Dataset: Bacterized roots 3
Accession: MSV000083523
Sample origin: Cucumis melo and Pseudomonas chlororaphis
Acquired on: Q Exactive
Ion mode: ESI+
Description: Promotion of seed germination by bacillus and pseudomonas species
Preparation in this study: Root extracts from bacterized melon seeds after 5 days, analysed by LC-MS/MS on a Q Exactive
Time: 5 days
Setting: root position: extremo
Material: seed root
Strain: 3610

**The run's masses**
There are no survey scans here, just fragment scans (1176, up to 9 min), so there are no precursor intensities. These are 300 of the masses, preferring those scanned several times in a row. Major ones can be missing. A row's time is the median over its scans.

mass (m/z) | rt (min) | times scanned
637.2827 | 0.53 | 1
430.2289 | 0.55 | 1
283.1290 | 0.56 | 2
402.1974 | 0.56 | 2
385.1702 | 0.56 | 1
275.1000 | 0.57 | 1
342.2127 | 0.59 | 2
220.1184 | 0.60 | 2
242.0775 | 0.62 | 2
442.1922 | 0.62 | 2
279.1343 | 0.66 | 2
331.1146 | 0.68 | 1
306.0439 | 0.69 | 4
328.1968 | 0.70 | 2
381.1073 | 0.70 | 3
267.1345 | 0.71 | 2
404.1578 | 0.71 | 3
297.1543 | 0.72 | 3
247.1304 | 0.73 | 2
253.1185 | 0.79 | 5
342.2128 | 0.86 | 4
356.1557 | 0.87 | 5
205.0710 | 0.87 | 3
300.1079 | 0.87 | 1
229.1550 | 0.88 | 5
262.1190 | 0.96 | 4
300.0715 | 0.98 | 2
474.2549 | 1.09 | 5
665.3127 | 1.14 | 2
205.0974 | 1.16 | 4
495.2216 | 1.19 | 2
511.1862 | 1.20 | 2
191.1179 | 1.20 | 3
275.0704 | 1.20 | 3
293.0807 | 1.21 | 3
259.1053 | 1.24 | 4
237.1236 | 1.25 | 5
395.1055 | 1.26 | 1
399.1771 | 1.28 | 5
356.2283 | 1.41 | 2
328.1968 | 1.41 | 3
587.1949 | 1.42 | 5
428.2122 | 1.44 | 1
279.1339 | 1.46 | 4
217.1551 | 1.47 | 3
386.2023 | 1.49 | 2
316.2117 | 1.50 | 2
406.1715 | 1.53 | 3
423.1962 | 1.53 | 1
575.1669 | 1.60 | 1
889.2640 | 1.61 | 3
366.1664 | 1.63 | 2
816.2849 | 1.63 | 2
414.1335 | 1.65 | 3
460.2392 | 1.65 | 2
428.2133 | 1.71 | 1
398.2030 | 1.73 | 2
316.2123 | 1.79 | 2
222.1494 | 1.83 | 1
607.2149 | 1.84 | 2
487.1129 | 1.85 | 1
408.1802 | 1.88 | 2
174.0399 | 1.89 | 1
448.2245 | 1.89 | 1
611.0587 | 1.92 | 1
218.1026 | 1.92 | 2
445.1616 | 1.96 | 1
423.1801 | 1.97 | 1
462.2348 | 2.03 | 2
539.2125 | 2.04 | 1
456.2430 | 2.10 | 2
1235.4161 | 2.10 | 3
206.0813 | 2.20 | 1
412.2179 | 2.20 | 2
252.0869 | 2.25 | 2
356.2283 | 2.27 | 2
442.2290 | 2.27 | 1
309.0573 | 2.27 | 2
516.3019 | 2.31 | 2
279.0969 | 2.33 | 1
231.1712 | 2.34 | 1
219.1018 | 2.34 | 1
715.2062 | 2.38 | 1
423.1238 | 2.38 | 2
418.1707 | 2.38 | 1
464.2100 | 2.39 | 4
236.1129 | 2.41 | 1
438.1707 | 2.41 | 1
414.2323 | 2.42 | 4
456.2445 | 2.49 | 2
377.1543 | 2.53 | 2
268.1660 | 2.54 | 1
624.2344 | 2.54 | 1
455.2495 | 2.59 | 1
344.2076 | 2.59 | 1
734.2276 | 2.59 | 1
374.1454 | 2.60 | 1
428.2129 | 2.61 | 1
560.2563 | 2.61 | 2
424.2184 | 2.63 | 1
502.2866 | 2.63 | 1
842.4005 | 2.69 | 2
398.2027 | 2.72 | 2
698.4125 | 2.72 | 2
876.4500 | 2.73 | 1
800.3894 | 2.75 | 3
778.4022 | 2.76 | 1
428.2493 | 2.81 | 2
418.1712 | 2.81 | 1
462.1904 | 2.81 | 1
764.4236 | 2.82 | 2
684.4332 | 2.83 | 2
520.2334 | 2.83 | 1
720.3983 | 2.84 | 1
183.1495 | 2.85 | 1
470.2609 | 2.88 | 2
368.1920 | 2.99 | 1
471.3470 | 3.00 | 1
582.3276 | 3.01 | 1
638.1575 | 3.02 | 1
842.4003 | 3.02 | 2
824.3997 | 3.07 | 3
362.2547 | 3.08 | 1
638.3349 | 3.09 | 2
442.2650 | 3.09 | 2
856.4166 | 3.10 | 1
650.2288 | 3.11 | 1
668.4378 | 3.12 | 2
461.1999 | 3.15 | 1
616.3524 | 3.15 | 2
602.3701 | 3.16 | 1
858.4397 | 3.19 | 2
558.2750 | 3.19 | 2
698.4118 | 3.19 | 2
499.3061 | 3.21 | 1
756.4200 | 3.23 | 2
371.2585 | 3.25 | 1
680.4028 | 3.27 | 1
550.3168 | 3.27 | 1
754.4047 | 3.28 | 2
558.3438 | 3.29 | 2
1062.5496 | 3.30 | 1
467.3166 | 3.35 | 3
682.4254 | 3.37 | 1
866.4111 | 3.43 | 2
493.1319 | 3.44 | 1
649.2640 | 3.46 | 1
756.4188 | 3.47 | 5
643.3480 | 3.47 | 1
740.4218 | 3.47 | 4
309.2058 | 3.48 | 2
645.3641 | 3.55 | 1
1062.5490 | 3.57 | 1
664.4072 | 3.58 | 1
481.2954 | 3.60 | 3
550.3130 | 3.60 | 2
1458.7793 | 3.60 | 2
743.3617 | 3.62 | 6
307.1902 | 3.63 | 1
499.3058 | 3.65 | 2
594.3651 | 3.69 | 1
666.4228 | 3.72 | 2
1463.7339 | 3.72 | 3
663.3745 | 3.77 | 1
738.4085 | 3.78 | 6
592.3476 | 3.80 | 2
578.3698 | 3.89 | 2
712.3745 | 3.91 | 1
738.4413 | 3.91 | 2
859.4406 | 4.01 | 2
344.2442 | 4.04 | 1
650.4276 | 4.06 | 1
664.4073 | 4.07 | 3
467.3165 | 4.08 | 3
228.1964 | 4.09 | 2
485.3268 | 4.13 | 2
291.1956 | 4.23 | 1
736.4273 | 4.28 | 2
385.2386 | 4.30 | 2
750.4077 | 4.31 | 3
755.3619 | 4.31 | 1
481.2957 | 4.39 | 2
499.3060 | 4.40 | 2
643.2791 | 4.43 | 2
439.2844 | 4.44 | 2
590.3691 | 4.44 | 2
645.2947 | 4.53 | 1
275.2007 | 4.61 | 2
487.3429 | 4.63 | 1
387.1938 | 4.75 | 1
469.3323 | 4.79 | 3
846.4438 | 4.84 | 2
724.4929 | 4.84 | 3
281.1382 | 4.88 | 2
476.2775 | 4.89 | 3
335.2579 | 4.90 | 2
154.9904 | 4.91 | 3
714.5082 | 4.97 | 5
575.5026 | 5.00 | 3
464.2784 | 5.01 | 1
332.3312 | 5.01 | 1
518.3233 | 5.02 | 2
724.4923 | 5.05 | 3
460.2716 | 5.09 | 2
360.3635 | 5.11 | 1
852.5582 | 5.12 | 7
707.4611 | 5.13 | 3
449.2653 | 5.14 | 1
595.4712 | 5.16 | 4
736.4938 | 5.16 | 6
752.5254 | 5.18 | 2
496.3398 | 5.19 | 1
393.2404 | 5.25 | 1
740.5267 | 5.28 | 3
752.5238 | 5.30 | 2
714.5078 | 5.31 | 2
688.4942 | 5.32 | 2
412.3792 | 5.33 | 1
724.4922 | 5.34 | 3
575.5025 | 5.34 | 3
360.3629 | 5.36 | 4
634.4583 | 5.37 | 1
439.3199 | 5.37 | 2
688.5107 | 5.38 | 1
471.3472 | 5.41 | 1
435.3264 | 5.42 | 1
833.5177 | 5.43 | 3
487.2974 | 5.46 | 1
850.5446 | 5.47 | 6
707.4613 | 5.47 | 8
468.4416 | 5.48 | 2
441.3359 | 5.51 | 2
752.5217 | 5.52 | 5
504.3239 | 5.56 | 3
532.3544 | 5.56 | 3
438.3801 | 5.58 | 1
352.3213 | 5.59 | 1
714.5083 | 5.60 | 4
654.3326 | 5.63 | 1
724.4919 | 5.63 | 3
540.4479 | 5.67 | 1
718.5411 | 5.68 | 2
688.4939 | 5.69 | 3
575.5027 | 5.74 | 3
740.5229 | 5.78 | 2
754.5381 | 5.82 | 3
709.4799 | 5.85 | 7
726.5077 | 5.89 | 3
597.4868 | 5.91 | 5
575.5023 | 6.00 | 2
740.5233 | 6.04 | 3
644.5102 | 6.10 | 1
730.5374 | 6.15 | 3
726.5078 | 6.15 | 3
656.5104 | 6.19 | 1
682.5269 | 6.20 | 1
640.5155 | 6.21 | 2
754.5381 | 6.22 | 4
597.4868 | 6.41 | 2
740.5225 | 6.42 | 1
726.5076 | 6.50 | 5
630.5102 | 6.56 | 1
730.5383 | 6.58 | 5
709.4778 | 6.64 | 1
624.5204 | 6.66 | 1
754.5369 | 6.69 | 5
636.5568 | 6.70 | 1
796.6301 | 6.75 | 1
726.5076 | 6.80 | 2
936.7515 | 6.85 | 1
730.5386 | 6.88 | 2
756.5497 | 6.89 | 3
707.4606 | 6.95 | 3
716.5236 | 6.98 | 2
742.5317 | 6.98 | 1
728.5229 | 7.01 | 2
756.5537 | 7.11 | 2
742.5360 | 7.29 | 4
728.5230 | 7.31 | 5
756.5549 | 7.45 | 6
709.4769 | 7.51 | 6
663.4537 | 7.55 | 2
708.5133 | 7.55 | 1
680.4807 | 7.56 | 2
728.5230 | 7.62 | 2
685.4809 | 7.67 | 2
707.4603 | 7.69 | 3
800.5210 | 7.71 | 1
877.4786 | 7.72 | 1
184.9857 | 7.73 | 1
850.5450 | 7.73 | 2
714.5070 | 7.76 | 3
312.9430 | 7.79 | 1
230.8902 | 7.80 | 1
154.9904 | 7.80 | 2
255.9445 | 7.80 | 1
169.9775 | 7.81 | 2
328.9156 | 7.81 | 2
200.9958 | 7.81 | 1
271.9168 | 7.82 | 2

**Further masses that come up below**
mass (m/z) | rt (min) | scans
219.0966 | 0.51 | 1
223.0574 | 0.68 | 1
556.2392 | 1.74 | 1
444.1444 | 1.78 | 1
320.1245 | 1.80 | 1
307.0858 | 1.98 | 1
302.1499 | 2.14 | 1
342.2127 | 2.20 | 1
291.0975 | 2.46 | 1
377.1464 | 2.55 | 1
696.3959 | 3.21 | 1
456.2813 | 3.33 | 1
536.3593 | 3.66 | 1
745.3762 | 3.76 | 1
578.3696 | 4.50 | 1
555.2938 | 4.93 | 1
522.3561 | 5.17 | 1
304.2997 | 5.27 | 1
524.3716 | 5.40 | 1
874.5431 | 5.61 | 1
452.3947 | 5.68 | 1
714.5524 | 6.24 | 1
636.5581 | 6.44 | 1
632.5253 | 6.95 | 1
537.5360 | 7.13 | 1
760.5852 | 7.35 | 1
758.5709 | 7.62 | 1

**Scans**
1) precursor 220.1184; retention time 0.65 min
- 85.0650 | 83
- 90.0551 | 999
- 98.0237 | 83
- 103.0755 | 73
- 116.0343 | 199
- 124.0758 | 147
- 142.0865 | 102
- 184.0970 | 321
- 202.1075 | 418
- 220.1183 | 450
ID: [M+H]+, C9H17NO5, CC(C)(CO)C(O)C(=O)NCCC(=O)O, pantothenic acid [level 2]. Compound class: Organic oxygen compounds / Organooxygen compounds.
Peak formulas, by exact mass:
  m/z 85.0650 C5H9O+
  m/z 90.0551 C3H8NO2+
  m/z 98.0237 C4H4NO2+
  m/z 103.0755 C5H11O2+ (piece *C(O)C(C)(C)CO)
  m/z 116.0343 C4H6NO3+ (piece *C(=O)NCCC(=O)O)
  m/z 124.0758 C7H10NO+
  m/z 142.0865 C7H12NO2+
  m/z 184.0970 C9H14NO3+
  m/z 202.1075 C9H16NO4+
  m/z 220.1183 C9H18NO5+ precursor

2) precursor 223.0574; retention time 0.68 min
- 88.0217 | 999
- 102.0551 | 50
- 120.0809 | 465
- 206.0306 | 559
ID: Tentatively 2-amino-4-(dimethylcarbamothioylsulfanyl)butanoic acid, CN(C)C(=S)SCCC(N)C(=O)O (C7H14N2O2S2, [M+H]+). Class: Carboxylic acids and derivatives.
Peak formulas, by exact mass:
  m/z 88.0217 C3H6NS+
  m/z 102.0551 C4H8NO2+
  m/z 206.0306 C7H12NO2S2+
Structure candidates for C7H14N2O2S2 [M+H]+, most likely first:
  2-amino-4-(dimethylcarbamothioylsulfanyl)butanoic acid, CN(C)C(=S)SCCC(N)C(=O)O 0.54
  something else 0.46

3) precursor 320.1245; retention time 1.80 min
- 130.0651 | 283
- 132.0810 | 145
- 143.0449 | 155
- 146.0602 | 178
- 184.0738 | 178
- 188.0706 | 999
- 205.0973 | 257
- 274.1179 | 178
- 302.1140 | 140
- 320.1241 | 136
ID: [M+H]+ of C15H17N3O5; a weak lead is aspartyltryptophan, NC(CC(=O)O)C(=O)NC(Cc1c[nH]c2ccccc12)C(=O)O or something close to it. Class: Carboxylic acids and derivatives.
Peak formulas, by exact mass:
  m/z 130.0651 C9H8N+
  m/z 132.0810 C9H10N+
  m/z 143.0449 C5H7N2O3+
  m/z 146.0602 C9H8NO+
  m/z 188.0706 C11H10NO2+
  m/z 205.0973 C11H13N2O2+
  m/z 274.1179 C14H16N3O3+
  m/z 302.1140 C15H16N3O4+
  m/z 320.1241 C15H18N3O5+ precursor

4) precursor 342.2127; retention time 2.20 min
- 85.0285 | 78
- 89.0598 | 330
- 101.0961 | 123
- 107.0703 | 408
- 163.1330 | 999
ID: Likely CCCCOCCOCCOC1OC(CO)C(O)C(O)C1O or a close isomer (C14H28O8, [M+NH4]+). Class: Organooxygen compounds.
Peak formulas, by exact mass:
  m/z 85.0285 C4H5O2+
  m/z 89.0598 C4H9O2+
  m/z 101.0961 C6H13O+
  m/z 107.0703 C4H11O3+
  m/z 163.1330 C8H19O3+

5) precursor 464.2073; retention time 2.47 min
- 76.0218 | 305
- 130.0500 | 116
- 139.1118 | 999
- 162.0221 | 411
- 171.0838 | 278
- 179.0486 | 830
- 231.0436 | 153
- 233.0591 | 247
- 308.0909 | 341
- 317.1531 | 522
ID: Formula C19H33N3O8S, ion [M+H]+. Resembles 4-hydroxynonenal glutathione (CCCCCC(O)C(CC=O)SCC(NC(=O)CCC(N)C(=O)O)C(=O)NCC(=O)O) but not peak for peak; possibly an isomer. (Organic acids and derivatives > Carboxylic acids and derivatives).
Peak formulas, by exact mass:
  m/z 76.0218 C2H6NS+
  m/z 130.0500 C5H8NO3+
  m/z 139.1118 C9H15O+
  m/z 162.0221 C5H8NO3S+
  m/z 308.0909 C10H18N3O6S+

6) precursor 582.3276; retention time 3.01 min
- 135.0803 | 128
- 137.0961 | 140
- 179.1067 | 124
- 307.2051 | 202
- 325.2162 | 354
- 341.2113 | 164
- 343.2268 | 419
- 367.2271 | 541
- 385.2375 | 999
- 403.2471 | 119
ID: [M+NH4]+ of C30H44O10; a weak lead is CC(=O)C1C(O)CC2(C)C3CC=C4C(CC(OC5OC(CO)C(O)C(O)C5O)C(=O)C4(C)C)C3(C)C(=O)CC12C or something close to it. Class: Steroids and steroid derivatives.
Peak formulas, by exact mass:
  m/z 135.0803 C9H11O+
  m/z 137.0961 C9H13O+
  m/z 179.1067 C11H15O2+
  m/z 307.2051 C22H27O+
  m/z 325.2162 C22H29O2+
  m/z 341.2113 C22H29O3+
  m/z 343.2268 C22H31O3+
  m/z 385.2375 C24H33O4+
  m/z 403.2471 C24H35O5+
Structure candidates for C30H44O10 [M+NH4]+, most likely first:
  CC(=O)C1C(O)CC2(C)C3CC=C4C(CC(OC5OC(CO)C(O)C(O)C5O)C(=O)C4(C)C)C3(C)C(=O)CC12C 0.39
  something else 0.61

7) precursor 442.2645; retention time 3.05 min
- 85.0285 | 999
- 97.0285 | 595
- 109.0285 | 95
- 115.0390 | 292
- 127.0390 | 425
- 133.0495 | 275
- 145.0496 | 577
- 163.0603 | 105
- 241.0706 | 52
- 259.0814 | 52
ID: 2-octoxy-6-[[(2S,3R,4S,5R)-3,4,5-trihydroxyoxan-2-yl]oxymethyl]oxane-3,4,5-triol, C19H36O10, [M+NH4]+, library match (level 2). SMILES CCCCCCCCOC1OC(COC2OCC(O)C(O)C2O)C(O)C(O)C1O No standard was run, so an isomer is possible. Class: Lipids and lipid-like molecules / Fatty Acyls.
Peak formulas, by exact mass:
  m/z 85.0285 C4H5O2+
  m/z 97.0285 C5H5O2+
  m/z 109.0285 C6H5O2+
  m/z 115.0390 C5H7O3+
  m/z 127.0390 C6H7O3+
  m/z 133.0495 C5H9O4+
  m/z 145.0496 C6H9O4+
  m/z 163.0603 C6H11O5+
  m/z 241.0706 C11H13O6+

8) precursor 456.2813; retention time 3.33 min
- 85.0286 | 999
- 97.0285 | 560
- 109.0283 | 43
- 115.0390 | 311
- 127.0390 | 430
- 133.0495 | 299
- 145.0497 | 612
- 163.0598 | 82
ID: [M+NH4]+ of C20H38O10; a weak lead is CCCCCCCCOC1OC(COC2OC(C)C(O)C(O)C2O)C(O)C(O)C1O or something close to it. Class: Fatty Acyls.
Peak formulas, by exact mass:
  m/z 85.0286 C4H5O2+
  m/z 97.0285 C5H5O2+
  m/z 109.0283 C6H5O2+
  m/z 115.0390 C5H7O3+
  m/z 127.0390 C6H7O3+
  m/z 133.0495 C5H9O4+
  m/z 145.0497 C6H9O4+
  m/z 163.0598 C6H11O5+

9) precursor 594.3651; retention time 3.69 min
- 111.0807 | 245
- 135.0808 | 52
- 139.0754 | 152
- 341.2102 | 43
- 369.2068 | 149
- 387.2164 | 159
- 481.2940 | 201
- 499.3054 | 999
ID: [M+NH4]+ of C32H48O9; a weak lead is CC(=O)OC(C)(C)C=CC(=O)C(C)(O)C1C(O)CC2(C)C3C(O)C=C4C(CC(O)C(O)C4(C)C)C3(C)C(=O)CC12C or something close to it. Class: Steroids and steroid derivatives.
Peak formulas, by exact mass:
  m/z 111.0807 C7H11O+
  m/z 135.0808 C9H11O+
  m/z 139.0754 C8H11O2+
  m/z 341.2102 C22H29O3+
  m/z 387.2164 C23H31O5+
  m/z 481.2940 C30H41O5+
  m/z 499.3054 C30H43O6+
Structure candidates for C32H48O9 [M+NH4]+, most likely first:
  CC(=O)OC(C)(C)C=CC(=O)C(C)(O)C1C(O)CC2(C)C3C(O)C=C4C(CC(O)C(O)C4(C)C)C3(C)C(=O)CC12C 0.34
  CC(=O)OC1C(C(C)(O)C(=O)C=CC(C)(C)O)C2(C)CC(=O)C3(C)C4CC(O)C(O)C(C)(C)C4=CCC3C2(C)C1O 0.05
  CC(=O)OC(C)(C)C=CC(=O)C(C)(O)C1C(O)CC2(C)C3CC=C(C(C)C)C(CC(=O)CO)C3(CO)C(=O)CC12C 0.04
  CC(=O)OC1C(O)C(C(C)(O)C(=O)C=CC(C)(C)O)C2(C)CC(=O)C3(C)C4CC(O)C(O)C(C)(C)C4=CCC3C12C 0.04
  something else 0.53

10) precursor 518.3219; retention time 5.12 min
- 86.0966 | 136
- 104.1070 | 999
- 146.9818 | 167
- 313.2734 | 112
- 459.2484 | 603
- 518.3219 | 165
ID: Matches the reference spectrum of LPC 16:0: C24H50NO7P, ion [M+Na]+. Branching and the place of the chain on the backbone are not determined. (lysophosphatidylcholine).
Peak formulas, by exact mass:
  m/z 86.0966 C5H12N+
  m/z 104.1070 C5H14NO+
  m/z 146.9818 C2H5NaO4P+
  m/z 313.2734 C19H37O3+
  m/z 459.2484 C21H41NaO7P+
  m/z 518.3219 C24H50NNaO7P+ precursor

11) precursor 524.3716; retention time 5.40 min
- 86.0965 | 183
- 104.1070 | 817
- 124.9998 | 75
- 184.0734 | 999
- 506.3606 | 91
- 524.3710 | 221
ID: Level 3: LPC 18:0 | C26H54NO7P | [M+H]+.
Peak formulas, by exact mass:
  m/z 86.0965 C5H12N+
  m/z 104.1070 C5H14NO+
  m/z 124.9998 C2H6O4P+
  m/z 184.0734 C5H15NO4P+
  m/z 506.3606 C26H53NO6P+
  m/z 524.3710 C26H55NO7P+ precursor

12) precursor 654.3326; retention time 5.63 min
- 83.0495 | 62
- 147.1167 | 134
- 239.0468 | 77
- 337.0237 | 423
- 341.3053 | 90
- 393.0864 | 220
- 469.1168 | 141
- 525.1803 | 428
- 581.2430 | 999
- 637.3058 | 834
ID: Tentatively CC(C)(C)c1ccc(OP2(=O)OCC3(CO2)COP(=O)(Oc2ccc(C(C)(C)C)cc2C(C)(C)C)OC3)c(C(C)(C)C)c1 (C33H50O8P2, [M+NH4]+). Class: Organic phosphoric acids and derivatives.
Peak formulas, by exact mass:
  m/z 83.0495 C5H7O+
  m/z 147.1167 C11H15+
  m/z 239.0468 C11H12O4P+
  m/z 337.0237 C11H15O8P2+
  m/z 341.3053 C21H41O3+
  m/z 393.0864 C15H23O8P2+
  m/z 469.1168 C21H27O8P2+
  m/z 525.1803 C25H35O8P2+
  m/z 581.2430 C29H43O8P2+
  m/z 637.3058 C33H51O8P2+
Structure candidates for C33H50O8P2 [M+NH4]+, most likely first:
  CC(C)(C)c1ccc(OP2(=O)OCC3(CO2)COP(=O)(Oc2ccc(C(C)(C)C)cc2C(C)(C)C)OC3)c(C(C)(C)C)c1 0.66
  something else 0.34

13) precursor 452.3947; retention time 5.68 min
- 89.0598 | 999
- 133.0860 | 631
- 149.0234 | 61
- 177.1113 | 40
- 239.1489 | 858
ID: Likely CCCCCCCCCCCCCCOCCOCCOCCOCCOCCO or a close isomer (C24H50O6, [M+NH4]+). Class: Organooxygen compounds.
Peak formulas, by exact mass:
  m/z 239.1489 C10H23O6+

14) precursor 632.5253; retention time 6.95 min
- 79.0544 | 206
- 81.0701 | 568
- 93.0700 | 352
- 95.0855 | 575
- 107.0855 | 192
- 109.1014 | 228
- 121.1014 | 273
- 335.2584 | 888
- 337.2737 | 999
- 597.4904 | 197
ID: DG 18:2_18:3, C39H66O5, [M+NH4]+; diacylglycerol by its class-specific fragments.
Peak formulas, by exact mass:
  m/z 79.0544 C6H7+
  m/z 81.0701 C6H9+
  m/z 93.0700 C7H9+
  m/z 95.0855 C7H11+
  m/z 107.0855 C8H11+
  m/z 109.1014 C8H13+
  m/z 121.1014 C9H13+
  m/z 335.2584 C21H35O3+
  m/z 337.2737 C21H37O3+
  m/z 597.4904 C39H65O4+

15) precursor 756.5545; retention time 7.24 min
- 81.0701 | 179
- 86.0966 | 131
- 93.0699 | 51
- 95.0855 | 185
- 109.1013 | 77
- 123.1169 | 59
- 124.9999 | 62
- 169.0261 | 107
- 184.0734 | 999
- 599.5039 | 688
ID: Fragments are those of a phosphatidylcholine. Mass fits PC 34:3, C42H78NO8P, as [M+H]+. Only the total of carbons and double bonds is known.
Peak formulas, by exact mass:
  m/z 81.0701 C6H9+
  m/z 86.0966 C5H12N+
  m/z 93.0699 C7H9+
  m/z 95.0855 C7H11+
  m/z 109.1013 C8H13+
  m/z 123.1169 C9H15+
  m/z 124.9999 C2H6O4P+
  m/z 169.0261 C4H10O5P+
  m/z 184.0734 C5H15NO4P+
  m/z 599.5039 C39H67O4+

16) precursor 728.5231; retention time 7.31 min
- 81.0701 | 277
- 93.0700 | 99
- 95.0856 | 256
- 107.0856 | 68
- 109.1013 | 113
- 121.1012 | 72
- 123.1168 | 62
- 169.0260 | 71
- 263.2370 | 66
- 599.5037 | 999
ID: Likely CCCCCC=CCC=CCCCCCCCC(=O)OCC(COP(=O)(O)OC)OC(=O)CCCCCCCC=CCC=CCCCCC or a close isomer (C40H71O8P, [M+NH4]+). Class: Glycerophospholipids.
Peak formulas, by exact mass:
  m/z 81.0701 C6H9+
  m/z 93.0700 C7H9+
  m/z 95.0856 C7H11+
  m/z 107.0856 C8H11+
  m/z 109.1013 C8H13+
  m/z 121.1012 C9H13+
  m/z 123.1168 C9H15+
  m/z 169.0260 C4H10O5P+
  m/z 263.2370 C18H31O+
  m/z 599.5037 C39H67O4+

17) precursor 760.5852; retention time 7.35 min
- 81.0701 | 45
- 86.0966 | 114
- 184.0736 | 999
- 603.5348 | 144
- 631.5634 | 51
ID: Fragments are those of a phosphatidylcholine. Mass fits PC 34:1, C42H82NO8P, as [M+H]+.
Peak formulas, by exact mass:
  m/z 81.0701 C6H9+
  m/z 86.0966 C5H12N+
  m/z 184.0736 C5H15NO4P+
  m/z 603.5348 C39H71O4+
  m/z 631.5634 C41H75O4+

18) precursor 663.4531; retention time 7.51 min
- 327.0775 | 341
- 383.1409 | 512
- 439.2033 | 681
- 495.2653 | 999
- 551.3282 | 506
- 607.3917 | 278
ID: Likely Tris(2,4-di-tert-butylphenyl)phosphate, CC(C)(C)c1ccc(OP(=O)(Oc2ccc(C(C)(C)C)cc2C(C)(C)C)Oc2ccc(C(C)(C)C)cc2C(C)(C)C)c(C(C)(C)C)c1 (C42H63O4P, [M+H]+). Class: Organic phosphoric acids and derivatives.
Peak formulas, by exact mass:
  m/z 327.0775 C18H16O4P+
  m/z 383.1409 C22H24O4P+
  m/z 439.2033 C26H32O4P+
  m/z 495.2653 C30H40O4P+
  m/z 551.3282 C34H48O4P+
  m/z 607.3917 C38H56O4P+
Structure candidates for C42H63O4P [M+H]+, most likely first:
  Tris(2,4-di-tert-butylphenyl)phosphate, CC(C)(C)c1ccc(OP(=O)(Oc2ccc(C(C)(C)C)cc2C(C)(C)C)Oc2ccc(C(C)(C)C)cc2C(C)(C)C)c(C(C)(C)C)c1 0.76
  tris(3,5-ditert-butylphenyl) phosphate, CC(C)(C)c1cc(OP(=O)(Oc2cc(C(C)(C)C)cc(C(C)(C)C)c2)Oc2cc(C(C)(C)C)cc(C(C)(C)C)c2)cc(C(C)(C)C)c1 0.04
  something else 0.20

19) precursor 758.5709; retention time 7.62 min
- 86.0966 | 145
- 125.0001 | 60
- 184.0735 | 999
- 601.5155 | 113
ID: phosphatidylcholine; PC 34:2; C42H80NO8P; [M+H]+. Sum composition; the individual chains are not resolved.
Peak formulas, by exact mass:
  m/z 86.0966 C5H12N+
  m/z 125.0001 C2H6O4P+
  m/z 184.0735 C5H15NO4P+

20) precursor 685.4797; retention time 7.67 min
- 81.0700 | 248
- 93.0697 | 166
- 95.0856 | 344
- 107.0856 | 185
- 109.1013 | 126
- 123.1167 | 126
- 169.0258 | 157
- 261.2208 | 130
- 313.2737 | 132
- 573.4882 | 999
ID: [M+H]+ of C38H69O8P; a weak lead is CCC=CCC=CCC=CCCCCCCCC(=O)OC(COC(=O)CCCCCCCCCCCCCCC)COP(=O)(O)OC or something close to it. Class: Glycerophospholipids.
Peak formulas, by exact mass:
  m/z 81.0700 C6H9+
  m/z 93.0697 C7H9+
  m/z 95.0856 C7H11+
  m/z 107.0856 C8H11+
  m/z 109.1013 C8H13+
  m/z 123.1167 C9H15+
  m/z 169.0258 C4H10O5P+
  m/z 261.2208 C18H29O+
  m/z 313.2737 C19H37O3+
  m/z 573.4882 C37H65O4+

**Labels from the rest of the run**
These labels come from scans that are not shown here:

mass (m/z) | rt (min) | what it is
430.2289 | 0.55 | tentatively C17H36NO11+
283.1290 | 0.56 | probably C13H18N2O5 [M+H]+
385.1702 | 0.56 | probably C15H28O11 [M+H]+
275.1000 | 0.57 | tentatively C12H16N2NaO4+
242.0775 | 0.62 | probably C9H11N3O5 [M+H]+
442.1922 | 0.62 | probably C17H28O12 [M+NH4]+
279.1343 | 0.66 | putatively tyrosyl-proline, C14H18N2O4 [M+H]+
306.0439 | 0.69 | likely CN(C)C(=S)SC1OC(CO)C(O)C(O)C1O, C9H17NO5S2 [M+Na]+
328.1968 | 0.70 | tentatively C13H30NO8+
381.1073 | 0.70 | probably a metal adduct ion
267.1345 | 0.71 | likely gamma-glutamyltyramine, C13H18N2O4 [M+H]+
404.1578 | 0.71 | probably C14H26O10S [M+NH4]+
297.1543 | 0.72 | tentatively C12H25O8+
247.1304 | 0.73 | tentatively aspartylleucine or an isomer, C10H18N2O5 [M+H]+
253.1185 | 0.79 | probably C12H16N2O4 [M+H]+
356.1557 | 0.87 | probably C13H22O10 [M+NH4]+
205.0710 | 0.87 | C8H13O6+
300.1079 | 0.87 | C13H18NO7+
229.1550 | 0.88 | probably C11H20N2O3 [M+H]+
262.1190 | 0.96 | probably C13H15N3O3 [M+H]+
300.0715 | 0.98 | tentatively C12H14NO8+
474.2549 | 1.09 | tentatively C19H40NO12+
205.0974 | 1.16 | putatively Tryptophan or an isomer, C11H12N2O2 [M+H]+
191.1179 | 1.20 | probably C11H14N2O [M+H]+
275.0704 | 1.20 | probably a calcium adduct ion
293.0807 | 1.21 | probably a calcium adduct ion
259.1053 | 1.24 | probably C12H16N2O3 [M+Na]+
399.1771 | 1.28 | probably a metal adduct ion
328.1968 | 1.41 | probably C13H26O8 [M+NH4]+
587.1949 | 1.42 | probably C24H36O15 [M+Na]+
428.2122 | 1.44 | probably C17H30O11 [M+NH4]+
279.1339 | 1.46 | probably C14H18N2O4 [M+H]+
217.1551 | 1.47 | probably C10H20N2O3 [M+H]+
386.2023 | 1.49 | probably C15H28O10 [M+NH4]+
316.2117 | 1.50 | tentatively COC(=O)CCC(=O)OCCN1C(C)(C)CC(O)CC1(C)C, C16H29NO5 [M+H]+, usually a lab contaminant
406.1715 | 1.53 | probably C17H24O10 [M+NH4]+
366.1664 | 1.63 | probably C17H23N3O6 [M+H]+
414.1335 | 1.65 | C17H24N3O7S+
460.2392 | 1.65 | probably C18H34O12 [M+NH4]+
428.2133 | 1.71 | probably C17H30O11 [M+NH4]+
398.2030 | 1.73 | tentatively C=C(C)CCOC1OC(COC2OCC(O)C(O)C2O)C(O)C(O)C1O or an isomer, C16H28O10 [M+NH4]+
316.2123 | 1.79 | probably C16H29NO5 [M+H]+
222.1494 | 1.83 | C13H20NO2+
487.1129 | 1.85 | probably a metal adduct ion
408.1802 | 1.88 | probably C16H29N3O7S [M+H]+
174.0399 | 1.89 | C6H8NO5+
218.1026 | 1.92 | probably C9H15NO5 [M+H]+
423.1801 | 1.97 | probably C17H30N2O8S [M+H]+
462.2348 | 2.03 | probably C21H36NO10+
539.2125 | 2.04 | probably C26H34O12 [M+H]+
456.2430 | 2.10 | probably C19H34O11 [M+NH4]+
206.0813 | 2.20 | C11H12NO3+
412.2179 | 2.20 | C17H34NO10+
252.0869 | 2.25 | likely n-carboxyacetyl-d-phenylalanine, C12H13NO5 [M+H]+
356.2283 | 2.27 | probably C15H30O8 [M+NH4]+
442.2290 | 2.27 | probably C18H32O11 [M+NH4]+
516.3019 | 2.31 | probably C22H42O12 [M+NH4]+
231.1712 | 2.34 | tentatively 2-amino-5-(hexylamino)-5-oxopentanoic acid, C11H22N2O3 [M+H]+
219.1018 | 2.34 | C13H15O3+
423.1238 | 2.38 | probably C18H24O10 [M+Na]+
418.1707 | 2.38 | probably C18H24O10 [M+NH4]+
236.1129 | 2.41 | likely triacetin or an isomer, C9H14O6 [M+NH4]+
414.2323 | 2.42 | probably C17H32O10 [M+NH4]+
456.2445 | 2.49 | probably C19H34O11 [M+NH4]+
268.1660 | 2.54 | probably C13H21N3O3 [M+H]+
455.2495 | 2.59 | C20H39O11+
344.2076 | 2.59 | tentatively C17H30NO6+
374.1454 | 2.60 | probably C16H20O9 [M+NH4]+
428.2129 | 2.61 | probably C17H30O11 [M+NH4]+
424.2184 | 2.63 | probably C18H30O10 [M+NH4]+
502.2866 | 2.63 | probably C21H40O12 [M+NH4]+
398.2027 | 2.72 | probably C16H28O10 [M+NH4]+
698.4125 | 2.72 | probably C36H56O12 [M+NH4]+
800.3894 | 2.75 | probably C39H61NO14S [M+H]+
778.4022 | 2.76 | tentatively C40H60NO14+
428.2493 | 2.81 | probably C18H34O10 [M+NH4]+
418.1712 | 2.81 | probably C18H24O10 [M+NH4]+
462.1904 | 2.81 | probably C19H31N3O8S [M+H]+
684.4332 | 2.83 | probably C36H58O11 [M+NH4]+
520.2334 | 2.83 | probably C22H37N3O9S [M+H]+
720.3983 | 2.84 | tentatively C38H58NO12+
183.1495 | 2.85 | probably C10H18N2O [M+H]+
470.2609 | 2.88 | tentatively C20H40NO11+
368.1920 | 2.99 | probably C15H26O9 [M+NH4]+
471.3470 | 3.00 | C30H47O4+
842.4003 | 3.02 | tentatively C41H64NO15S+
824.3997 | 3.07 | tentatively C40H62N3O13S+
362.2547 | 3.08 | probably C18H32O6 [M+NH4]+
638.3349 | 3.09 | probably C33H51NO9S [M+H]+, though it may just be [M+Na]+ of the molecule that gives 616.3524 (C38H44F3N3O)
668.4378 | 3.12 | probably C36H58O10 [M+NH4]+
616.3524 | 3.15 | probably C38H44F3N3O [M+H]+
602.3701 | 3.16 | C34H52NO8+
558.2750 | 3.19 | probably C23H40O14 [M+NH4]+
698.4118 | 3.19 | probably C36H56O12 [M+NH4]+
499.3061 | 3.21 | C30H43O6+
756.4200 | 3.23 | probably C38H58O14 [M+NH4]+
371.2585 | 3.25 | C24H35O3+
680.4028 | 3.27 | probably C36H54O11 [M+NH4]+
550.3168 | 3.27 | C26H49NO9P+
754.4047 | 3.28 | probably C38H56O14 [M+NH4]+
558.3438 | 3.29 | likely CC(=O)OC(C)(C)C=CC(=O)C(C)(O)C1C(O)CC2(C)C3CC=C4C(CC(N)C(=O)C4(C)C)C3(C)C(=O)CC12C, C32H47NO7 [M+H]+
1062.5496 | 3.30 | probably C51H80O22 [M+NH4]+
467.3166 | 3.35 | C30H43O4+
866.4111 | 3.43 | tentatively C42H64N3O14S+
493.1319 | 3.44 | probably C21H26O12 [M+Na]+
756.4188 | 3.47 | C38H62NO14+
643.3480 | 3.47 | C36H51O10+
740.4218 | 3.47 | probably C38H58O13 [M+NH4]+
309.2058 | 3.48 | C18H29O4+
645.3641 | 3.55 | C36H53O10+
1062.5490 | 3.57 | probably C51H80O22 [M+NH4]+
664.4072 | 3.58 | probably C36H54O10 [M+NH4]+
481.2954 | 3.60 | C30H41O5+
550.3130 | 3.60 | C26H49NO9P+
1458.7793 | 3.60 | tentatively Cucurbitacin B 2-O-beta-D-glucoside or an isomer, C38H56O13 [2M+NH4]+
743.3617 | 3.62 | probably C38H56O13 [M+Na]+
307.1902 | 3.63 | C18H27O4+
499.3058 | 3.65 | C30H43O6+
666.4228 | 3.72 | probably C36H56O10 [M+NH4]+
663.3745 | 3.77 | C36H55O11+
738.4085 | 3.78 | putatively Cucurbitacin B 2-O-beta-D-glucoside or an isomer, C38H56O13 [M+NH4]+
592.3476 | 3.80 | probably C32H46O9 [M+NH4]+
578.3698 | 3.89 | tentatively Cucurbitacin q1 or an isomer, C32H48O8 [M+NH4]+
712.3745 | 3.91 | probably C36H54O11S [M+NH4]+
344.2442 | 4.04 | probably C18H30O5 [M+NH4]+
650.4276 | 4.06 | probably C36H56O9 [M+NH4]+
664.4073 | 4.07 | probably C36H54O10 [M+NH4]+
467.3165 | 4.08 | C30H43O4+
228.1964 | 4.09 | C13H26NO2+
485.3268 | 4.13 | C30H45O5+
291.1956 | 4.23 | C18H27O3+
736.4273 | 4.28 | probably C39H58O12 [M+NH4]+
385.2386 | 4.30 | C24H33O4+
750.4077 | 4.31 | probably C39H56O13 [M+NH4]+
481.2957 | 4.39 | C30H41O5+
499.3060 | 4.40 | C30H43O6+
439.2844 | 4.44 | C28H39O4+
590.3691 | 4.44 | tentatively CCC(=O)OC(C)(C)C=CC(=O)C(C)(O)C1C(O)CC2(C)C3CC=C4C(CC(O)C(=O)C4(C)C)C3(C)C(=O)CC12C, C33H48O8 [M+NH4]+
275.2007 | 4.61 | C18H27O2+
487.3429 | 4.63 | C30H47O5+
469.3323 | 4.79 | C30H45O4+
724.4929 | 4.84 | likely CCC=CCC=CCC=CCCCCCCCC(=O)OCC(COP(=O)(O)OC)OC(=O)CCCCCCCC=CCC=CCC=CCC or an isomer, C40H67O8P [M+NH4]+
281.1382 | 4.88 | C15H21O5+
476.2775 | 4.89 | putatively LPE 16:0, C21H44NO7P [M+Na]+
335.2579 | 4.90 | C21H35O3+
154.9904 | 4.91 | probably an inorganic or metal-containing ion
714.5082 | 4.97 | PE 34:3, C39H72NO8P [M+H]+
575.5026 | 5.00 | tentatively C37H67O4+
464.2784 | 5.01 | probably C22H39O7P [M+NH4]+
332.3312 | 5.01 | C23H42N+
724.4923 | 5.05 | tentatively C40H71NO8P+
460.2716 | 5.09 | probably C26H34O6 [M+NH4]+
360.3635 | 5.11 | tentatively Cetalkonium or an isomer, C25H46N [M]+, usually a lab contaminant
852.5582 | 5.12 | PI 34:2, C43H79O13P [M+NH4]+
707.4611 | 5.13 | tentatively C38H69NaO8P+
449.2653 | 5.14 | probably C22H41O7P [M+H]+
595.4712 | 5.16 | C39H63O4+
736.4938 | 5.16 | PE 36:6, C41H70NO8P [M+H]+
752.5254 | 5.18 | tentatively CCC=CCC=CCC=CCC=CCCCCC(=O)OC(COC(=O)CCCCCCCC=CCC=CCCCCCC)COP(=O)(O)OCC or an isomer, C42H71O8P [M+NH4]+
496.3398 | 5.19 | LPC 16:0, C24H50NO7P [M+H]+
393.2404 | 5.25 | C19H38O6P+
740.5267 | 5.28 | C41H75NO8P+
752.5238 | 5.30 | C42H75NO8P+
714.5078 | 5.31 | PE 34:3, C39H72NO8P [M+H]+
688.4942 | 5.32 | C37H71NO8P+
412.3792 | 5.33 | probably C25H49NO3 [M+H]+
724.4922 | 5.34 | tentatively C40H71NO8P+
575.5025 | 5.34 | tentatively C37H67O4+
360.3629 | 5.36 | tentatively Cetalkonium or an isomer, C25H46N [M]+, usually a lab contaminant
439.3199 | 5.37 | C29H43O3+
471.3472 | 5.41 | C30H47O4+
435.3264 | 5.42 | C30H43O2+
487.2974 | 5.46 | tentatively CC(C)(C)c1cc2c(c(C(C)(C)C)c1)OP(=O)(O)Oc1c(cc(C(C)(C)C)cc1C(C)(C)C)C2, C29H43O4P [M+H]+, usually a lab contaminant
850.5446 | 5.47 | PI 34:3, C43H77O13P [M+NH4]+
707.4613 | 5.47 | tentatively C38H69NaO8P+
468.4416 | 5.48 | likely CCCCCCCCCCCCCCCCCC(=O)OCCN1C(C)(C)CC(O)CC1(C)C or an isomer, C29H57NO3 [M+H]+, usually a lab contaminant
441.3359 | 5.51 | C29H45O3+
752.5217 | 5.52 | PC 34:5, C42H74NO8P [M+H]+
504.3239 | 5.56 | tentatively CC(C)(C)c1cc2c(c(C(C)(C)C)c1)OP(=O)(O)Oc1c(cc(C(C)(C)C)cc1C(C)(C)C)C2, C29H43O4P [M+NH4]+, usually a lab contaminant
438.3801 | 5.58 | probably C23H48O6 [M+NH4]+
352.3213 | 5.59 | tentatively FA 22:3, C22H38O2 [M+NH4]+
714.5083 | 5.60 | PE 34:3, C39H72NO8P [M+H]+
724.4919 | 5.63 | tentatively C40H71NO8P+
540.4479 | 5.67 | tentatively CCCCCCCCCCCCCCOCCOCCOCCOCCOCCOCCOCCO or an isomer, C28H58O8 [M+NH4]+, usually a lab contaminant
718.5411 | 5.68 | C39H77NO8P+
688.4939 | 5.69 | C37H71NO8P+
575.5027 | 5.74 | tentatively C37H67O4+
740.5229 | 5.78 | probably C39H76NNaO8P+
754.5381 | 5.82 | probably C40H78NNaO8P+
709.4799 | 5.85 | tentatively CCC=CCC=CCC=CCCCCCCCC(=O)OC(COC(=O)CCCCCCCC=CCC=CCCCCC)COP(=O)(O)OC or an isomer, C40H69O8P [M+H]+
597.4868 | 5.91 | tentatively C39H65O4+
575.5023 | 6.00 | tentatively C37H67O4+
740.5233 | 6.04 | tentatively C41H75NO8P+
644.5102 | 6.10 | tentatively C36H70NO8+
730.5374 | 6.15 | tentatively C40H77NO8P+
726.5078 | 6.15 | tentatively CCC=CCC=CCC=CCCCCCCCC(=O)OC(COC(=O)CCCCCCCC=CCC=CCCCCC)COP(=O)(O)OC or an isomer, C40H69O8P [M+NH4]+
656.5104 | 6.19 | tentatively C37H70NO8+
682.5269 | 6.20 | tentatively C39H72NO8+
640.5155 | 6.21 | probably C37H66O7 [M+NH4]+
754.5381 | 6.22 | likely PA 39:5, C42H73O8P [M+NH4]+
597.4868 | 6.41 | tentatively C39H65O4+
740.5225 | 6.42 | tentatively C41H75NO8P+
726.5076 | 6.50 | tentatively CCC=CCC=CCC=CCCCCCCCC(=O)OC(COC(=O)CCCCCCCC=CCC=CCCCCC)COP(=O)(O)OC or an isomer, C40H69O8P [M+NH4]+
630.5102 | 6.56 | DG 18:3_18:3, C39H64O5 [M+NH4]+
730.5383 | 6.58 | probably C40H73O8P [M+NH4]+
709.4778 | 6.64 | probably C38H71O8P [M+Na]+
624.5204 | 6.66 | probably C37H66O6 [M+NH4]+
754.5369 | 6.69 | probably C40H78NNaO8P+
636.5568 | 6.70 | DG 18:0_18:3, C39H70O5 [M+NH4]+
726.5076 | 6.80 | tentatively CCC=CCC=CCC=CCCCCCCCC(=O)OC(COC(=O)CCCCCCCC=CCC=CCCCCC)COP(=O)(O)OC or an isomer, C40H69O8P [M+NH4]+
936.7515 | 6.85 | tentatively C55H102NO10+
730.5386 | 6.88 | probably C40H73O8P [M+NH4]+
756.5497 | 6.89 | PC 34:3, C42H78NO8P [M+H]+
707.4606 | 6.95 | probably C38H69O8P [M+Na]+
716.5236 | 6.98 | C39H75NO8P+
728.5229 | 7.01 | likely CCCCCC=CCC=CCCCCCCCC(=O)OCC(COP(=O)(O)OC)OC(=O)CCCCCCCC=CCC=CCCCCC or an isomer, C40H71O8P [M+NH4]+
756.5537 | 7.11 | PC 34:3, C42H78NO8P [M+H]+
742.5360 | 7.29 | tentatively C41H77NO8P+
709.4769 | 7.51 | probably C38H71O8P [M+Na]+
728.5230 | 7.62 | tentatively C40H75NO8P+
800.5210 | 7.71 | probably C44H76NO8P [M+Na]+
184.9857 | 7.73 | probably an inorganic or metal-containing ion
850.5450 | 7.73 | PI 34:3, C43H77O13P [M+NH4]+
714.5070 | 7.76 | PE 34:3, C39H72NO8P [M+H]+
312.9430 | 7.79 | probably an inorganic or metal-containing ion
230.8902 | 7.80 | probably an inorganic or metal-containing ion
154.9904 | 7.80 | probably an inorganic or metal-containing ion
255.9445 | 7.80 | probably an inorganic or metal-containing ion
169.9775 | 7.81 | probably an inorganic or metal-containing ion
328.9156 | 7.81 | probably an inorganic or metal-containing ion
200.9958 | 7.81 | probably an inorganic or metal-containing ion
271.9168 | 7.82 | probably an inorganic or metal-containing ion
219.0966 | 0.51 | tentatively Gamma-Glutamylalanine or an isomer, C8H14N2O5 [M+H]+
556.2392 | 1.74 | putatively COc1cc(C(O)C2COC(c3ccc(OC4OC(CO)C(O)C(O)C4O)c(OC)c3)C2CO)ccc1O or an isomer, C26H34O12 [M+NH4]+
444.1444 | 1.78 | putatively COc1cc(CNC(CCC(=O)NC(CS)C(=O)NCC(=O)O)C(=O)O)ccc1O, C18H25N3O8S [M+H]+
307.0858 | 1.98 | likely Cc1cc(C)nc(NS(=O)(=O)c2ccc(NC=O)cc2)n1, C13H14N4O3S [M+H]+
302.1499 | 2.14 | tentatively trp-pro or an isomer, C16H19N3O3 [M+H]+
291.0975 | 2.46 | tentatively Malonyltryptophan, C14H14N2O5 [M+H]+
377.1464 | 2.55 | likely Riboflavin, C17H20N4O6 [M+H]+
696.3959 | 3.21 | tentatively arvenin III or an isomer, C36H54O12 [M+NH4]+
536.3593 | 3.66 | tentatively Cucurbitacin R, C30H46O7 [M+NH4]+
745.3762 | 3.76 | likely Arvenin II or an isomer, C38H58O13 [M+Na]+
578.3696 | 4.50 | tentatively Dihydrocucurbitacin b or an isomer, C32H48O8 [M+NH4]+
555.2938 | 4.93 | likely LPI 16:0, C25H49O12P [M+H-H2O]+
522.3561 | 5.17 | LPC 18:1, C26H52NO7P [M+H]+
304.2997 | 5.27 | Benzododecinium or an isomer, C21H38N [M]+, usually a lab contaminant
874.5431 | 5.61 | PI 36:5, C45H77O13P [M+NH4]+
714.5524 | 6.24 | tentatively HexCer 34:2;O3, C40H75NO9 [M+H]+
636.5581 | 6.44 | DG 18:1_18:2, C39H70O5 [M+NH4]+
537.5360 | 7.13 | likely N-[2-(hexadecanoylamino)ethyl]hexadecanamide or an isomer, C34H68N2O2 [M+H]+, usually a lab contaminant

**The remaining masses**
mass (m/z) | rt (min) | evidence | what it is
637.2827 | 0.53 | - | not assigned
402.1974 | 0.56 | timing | probably [M+NH4]+ of the molecule that gives 385.1702 (C15H28O11)
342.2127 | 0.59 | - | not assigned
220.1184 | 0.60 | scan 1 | putatively pantothenic acid, C9H17NO5 [M+H]+
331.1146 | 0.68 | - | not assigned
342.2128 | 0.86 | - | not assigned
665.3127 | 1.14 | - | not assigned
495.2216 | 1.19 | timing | probably [2M+Na]+ of the molecule that gives 259.1053 (C12H16N2O3)
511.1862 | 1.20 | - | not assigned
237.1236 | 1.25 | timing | probably [M+H]+ of the molecule that gives 259.1053 (C12H16N2O3)
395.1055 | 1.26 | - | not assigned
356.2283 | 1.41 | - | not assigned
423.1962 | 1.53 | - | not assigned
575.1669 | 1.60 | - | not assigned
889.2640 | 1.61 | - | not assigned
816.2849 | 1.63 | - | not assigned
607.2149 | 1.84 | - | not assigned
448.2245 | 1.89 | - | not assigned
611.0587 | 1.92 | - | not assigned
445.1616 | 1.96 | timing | probably [M+Na]+ of the molecule that gives 423.1801 (C17H30N2O8S)
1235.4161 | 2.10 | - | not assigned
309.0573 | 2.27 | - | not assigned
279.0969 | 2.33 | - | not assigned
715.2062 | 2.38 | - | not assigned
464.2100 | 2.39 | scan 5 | tentatively 4-hydroxynonenal glutathione or an isomer, C19H33N3O8S [M+H]+
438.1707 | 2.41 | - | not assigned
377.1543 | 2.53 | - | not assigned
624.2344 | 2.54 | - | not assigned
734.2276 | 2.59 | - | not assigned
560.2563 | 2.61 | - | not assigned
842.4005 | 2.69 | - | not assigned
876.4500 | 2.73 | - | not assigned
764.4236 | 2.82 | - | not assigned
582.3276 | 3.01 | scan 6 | tentatively CC(=O)C1C(O)CC2(C)C3CC=C4C(CC(OC5OC(CO)C(O)C(O)C5O)C(=O)C4(C)C)C3(C)C(=O)CC12C or an isomer, C30H44O10 [M+NH4]+
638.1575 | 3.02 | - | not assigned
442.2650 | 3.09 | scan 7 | putatively 2-octoxy-6-[[(2S,3R,4S,5R)-3,4,5-trihydroxyoxan-2-yl]oxymethyl]oxane-3,4,5-triol or an isomer, C19H36O10 [M+NH4]+
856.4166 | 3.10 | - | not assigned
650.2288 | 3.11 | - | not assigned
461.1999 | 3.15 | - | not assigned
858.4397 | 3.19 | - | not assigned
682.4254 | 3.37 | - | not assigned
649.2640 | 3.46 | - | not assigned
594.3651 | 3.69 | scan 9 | tentatively CC(=O)OC(C)(C)C=CC(=O)C(C)(O)C1C(O)CC2(C)C3C(O)C=C4C(CC(O)C(O)C4(C)C)C3(C)C(=O)CC12C or an isomer, C32H48O9 [M+NH4]+
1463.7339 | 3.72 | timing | probably [2M+Na]+ of the molecule that gives 738.4085 (putatively Cucurbitacin B 2-O-beta-D-glucoside or an isomer)
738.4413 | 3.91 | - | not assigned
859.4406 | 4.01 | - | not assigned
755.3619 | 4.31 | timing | probably [M+Na]+ of the molecule that gives 750.4077 (C39H56O13)
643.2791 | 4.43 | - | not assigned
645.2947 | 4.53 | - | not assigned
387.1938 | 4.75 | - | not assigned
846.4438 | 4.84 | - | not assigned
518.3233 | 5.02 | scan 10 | putatively LPC 16:0, C24H50NO7P [M+Na]+
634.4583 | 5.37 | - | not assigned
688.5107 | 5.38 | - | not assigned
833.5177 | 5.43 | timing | probably [M+H]+ of the molecule that gives 850.5446 (PI 34:3)
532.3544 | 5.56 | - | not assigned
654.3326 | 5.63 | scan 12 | tentatively CC(C)(C)c1ccc(OP2(=O)OCC3(CO2)COP(=O)(Oc2ccc(C(C)(C)C)cc2C(C)(C)C)OC3)c(C(C)(C)C)c1, C33H50O8P2 [M+NH4]+, usually a lab contaminant
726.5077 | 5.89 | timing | probably [M+NH4]+ of the molecule that gives 709.4799 (C40H69O8P)
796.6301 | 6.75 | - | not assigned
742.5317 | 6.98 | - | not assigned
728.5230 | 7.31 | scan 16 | likely CCCCCC=CCC=CCCCCCCCC(=O)OCC(COP(=O)(O)OC)OC(=O)CCCCCCCC=CCC=CCCCCC or an isomer, C40H71O8P [M+NH4]+
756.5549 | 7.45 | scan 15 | PC 34:3, C42H78NO8P [M+H]+
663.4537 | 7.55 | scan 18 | likely Tris(2,4-di-tert-butylphenyl)phosphate, C42H63O4P [M+H]+, usually a lab contaminant
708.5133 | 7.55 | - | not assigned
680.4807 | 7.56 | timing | probably [M+NH4]+ of the molecule that gives 663.4537 (likely Tris(2,4-di-tert-butylphenyl)phosphate), usually a lab contaminant
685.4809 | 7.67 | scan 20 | tentatively CCC=CCC=CCC=CCCCCCCCC(=O)OC(COC(=O)CCCCCCCCCCCCCCC)COP(=O)(O)OC or an isomer, C38H69O8P [M+H]+
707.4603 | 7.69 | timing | probably [M+Na]+ of the molecule that gives 685.4809 (C38H69O8P)
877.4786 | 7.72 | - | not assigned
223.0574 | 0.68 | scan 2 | tentatively 2-amino-4-(dimethylcarbamothioylsulfanyl)butanoic acid, C7H14N2O2S2 [M+H]+
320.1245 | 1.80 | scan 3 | tentatively aspartyltryptophan or an isomer, C15H17N3O5 [M+H]+
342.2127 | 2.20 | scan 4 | likely CCCCOCCOCCOC1OC(CO)C(O)C(O)C1O or an isomer, C14H28O8 [M+NH4]+, usually a lab contaminant
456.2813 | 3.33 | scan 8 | tentatively CCCCCCCCOC1OC(COC2OC(C)C(O)C(O)C2O)C(O)C(O)C1O or an isomer, C20H38O10 [M+NH4]+
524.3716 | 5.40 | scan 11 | LPC 18:0, C26H54NO7P [M+H]+
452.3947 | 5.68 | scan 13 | likely CCCCCCCCCCCCCCOCCOCCOCCOCCOCCO or an isomer, C24H50O6 [M+NH4]+, usually a lab contaminant
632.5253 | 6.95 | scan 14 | DG 18:2_18:3, C39H66O5 [M+NH4]+
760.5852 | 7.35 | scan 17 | PC 34:1, C42H82NO8P [M+H]+
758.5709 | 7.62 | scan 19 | PC 34:2, C42H80NO8P [M+H]+

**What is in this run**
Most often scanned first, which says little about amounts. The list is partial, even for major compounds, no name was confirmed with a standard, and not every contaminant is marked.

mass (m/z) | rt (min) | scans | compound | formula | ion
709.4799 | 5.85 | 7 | tentatively CCC=CCC=CCC=CCCCCCCCC(=O)OC(COC(=O)CCCCCCCC=CCC=CCCCCC)COP(=O)(O)OC or an isomer | C40H69O8P | [M+H]+
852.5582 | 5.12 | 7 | PI 34:2 | C43H79O13P | [M+NH4]+
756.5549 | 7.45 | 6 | PC 34:3 | C42H78NO8P | [M+H]+
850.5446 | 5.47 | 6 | PI 34:3 | C43H77O13P | [M+NH4]+
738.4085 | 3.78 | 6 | putatively Cucurbitacin B 2-O-beta-D-glucoside or an isomer | C38H56O13 | [M+NH4]+
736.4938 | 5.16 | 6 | PE 36:6 | C41H70NO8P | [M+H]+
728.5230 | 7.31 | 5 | likely CCCCCC=CCC=CCCCCCCCC(=O)OCC(COP(=O)(O)OC)OC(=O)CCCCCCCC=CCC=CCCCCC or an isomer | C40H71O8P | [M+NH4]+
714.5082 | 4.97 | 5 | PE 34:3 | C39H72NO8P | [M+H]+
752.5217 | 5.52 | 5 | PC 34:5 | C42H74NO8P | [M+H]+
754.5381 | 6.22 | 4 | likely PA 39:5 | C42H73O8P | [M+NH4]+
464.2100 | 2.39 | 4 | tentatively 4-hydroxynonenal glutathione or an isomer | C19H33N3O8S | [M+H]+
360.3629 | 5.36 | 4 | tentatively Cetalkonium or an isomer, usually a lab contaminant | C25H46N | [M]+
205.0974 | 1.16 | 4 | putatively Tryptophan or an isomer | C11H12N2O2 | [M+H]+
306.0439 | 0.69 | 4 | likely CN(C)C(=S)SC1OC(CO)C(O)C(O)C1O | C9H17NO5S2 | [M+Na]+
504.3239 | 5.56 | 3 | tentatively CC(C)(C)c1cc2c(c(C(C)(C)C)c1)OP(=O)(O)Oc1c(cc(C(C)(C)C)cc1C(C)(C)C)C2, usually a lab contaminant | C29H43O4P | [M+NH4]+
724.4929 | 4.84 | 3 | likely CCC=CCC=CCC=CCCCCCCCC(=O)OCC(COP(=O)(O)OC)OC(=O)CCCCCCCC=CCC=CCC=CCC or an isomer | C40H67O8P | [M+NH4]+
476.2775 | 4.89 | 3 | putatively LPE 16:0 | C21H44NO7P | [M+Na]+
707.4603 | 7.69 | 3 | tentatively CCC=CCC=CCC=CCCCCCCCC(=O)OC(COC(=O)CCCCCCCCCCCCCCC)COP(=O)(O)OC or an isomer | C38H69O8P | probably [M+Na]+
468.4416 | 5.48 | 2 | likely CCCCCCCCCCCCCCCCCC(=O)OCCN1C(C)(C)CC(O)CC1(C)C or an isomer, usually a lab contaminant | C29H57NO3 | [M+H]+
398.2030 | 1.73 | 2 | tentatively C=C(C)CCOC1OC(COC2OCC(O)C(O)C2O)C(O)C(O)C1O or an isomer | C16H28O10 | [M+NH4]+
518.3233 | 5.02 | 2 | putatively LPC 16:0 | C24H50NO7P | [M+Na]+
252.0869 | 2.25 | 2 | likely n-carboxyacetyl-d-phenylalanine | C12H13NO5 | [M+H]+
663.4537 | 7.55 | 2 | likely Tris(2,4-di-tert-butylphenyl)phosphate, usually a lab contaminant | C42H63O4P | [M+H]+
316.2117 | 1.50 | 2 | tentatively COC(=O)CCC(=O)OCCN1C(C)(C)CC(O)CC1(C)C, usually a lab contaminant | C16H29NO5 | [M+H]+
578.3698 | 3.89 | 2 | tentatively Cucurbitacin q1 or an isomer | C32H48O8 | [M+NH4]+
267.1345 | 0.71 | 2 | likely gamma-glutamyltyramine | C13H18N2O4 | [M+H]+
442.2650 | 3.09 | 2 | putatively 2-octoxy-6-[[(2S,3R,4S,5R)-3,4,5-trihydroxyoxan-2-yl]oxymethyl]oxane-3,4,5-triol or an isomer | C19H36O10 | [M+NH4]+
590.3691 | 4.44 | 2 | tentatively CCC(=O)OC(C)(C)C=CC(=O)C(C)(O)C1C(O)CC2(C)C3CC=C4C(CC(O)C(=O)C4(C)C)C3(C)C(=O)CC12C | C33H48O8 | [M+NH4]+
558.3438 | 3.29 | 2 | likely CC(=O)OC(C)(C)C=CC(=O)C(C)(O)C1C(O)CC2(C)C3CC=C4C(CC(N)C(=O)C4(C)C)C3(C)C(=O)CC12C | C32H47NO7 | [M+H]+
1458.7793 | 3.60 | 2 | tentatively Cucurbitacin B 2-O-beta-D-glucoside or an isomer | C38H56O13 | [2M+NH4]+
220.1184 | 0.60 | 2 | putatively pantothenic acid | C9H17NO5 | [M+H]+
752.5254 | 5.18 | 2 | tentatively CCC=CCC=CCC=CCC=CCCCCC(=O)OC(COC(=O)CCCCCCCC=CCC=CCCCCCC)COP(=O)(O)OCC or an isomer | C42H71O8P | [M+NH4]+
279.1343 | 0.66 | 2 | putatively tyrosyl-proline | C14H18N2O4 | [M+H]+
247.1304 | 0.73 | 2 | tentatively aspartylleucine or an isomer | C10H18N2O5 | [M+H]+
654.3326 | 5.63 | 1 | tentatively CC(C)(C)c1ccc(OP2(=O)OCC3(CO2)COP(=O)(Oc2ccc(C(C)(C)C)cc2C(C)(C)C)OC3)c(C(C)(C)C)c1, usually a lab contaminant | C33H50O8P2 | [M+NH4]+
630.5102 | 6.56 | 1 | DG 18:3_18:3 | C39H64O5 | [M+NH4]+
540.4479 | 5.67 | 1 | tentatively CCCCCCCCCCCCCCOCCOCCOCCOCCOCCOCCOCCO or an isomer, usually a lab contaminant | C28H58O8 | [M+NH4]+
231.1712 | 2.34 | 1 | tentatively 2-amino-5-(hexylamino)-5-oxopentanoic acid | C11H22N2O3 | [M+H]+
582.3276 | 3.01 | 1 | tentatively CC(=O)C1C(O)CC2(C)C3CC=C4C(CC(OC5OC(CO)C(O)C(O)C5O)C(=O)C4(C)C)C3(C)C(=O)CC12C or an isomer | C30H44O10 | [M+NH4]+
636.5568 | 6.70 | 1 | DG 18:0_18:3 | C39H70O5 | [M+NH4]+
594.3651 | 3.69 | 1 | tentatively CC(=O)OC(C)(C)C=CC(=O)C(C)(O)C1C(O)CC2(C)C3C(O)C=C4C(CC(O)C(O)C4(C)C)C3(C)C(=O)CC12C or an isomer | C32H48O9 | [M+NH4]+
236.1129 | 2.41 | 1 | likely triacetin or an isomer | C9H14O6 | [M+NH4]+
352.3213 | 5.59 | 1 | tentatively FA 22:3 | C22H38O2 | [M+NH4]+
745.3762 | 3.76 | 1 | likely Arvenin II or an isomer | C38H58O13 | [M+Na]+
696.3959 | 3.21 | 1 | tentatively arvenin III or an isomer | C36H54O12 | [M+NH4]+
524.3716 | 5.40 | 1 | LPC 18:0 | C26H54NO7P | [M+H]+
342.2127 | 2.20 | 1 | likely CCCCOCCOCCOC1OC(CO)C(O)C(O)C1O or an isomer, usually a lab contaminant | C14H28O8 | [M+NH4]+
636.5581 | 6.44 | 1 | DG 18:1_18:2 | C39H70O5 | [M+NH4]+
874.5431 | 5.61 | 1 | PI 36:5 | C45H77O13P | [M+NH4]+
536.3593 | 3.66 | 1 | tentatively Cucurbitacin R | C30H46O7 | [M+NH4]+
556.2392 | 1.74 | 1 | putatively COc1cc(C(O)C2COC(c3ccc(OC4OC(CO)C(O)C(O)C4O)c(OC)c3)C2CO)ccc1O or an isomer | C26H34O12 | [M+NH4]+
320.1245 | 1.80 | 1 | tentatively aspartyltryptophan or an isomer | C15H17N3O5 | [M+H]+
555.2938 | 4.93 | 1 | likely LPI 16:0 | C25H49O12P | [M+H-H2O]+
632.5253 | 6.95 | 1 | DG 18:2_18:3 | C39H66O5 | [M+NH4]+
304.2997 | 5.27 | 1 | Benzododecinium or an isomer, usually a lab contaminant | C21H38N | [M]+
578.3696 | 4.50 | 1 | tentatively Dihydrocucurbitacin b or an isomer | C32H48O8 | [M+NH4]+
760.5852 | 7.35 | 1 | PC 34:1 | C42H82NO8P | [M+H]+
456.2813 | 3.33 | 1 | tentatively CCCCCCCCOC1OC(COC2OC(C)C(O)C(O)C2O)C(O)C(O)C1O or an isomer | C20H38O10 | [M+NH4]+
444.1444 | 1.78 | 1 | putatively COc1cc(CNC(CCC(=O)NC(CS)C(=O)NCC(=O)O)C(=O)O)ccc1O | C18H25N3O8S | [M+H]+
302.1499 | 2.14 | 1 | tentatively trp-pro or an isomer | C16H19N3O3 | [M+H]+
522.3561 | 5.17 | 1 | LPC 18:1 | C26H52NO7P | [M+H]+
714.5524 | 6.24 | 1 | tentatively HexCer 34:2;O3 | C40H75NO9 | [M+H]+
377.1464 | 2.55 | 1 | likely Riboflavin | C17H20N4O6 | [M+H]+
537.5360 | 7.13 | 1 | likely N-[2-(hexadecanoylamino)ethyl]hexadecanamide or an isomer, usually a lab contaminant | C34H68N2O2 | [M+H]+
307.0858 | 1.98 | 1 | likely Cc1cc(C)nc(NS(=O)(=O)c2ccc(NC=O)cc2)n1 | C13H14N4O3S | [M+H]+
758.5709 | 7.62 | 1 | PC 34:2 | C42H80NO8P | [M+H]+
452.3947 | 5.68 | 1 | likely CCCCCCCCCCCCCCOCCOCCOCCOCCOCCO or an isomer, usually a lab contaminant | C24H50O6 | [M+NH4]+
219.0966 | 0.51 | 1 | tentatively Gamma-Glutamylalanine or an isomer | C8H14N2O5 | [M+H]+
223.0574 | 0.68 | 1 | tentatively 2-amino-4-(dimethylcarbamothioylsulfanyl)butanoic acid | C7H14N2O2S2 | [M+H]+
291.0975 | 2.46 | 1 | tentatively Malonyltryptophan | C14H14N2O5 | [M+H]+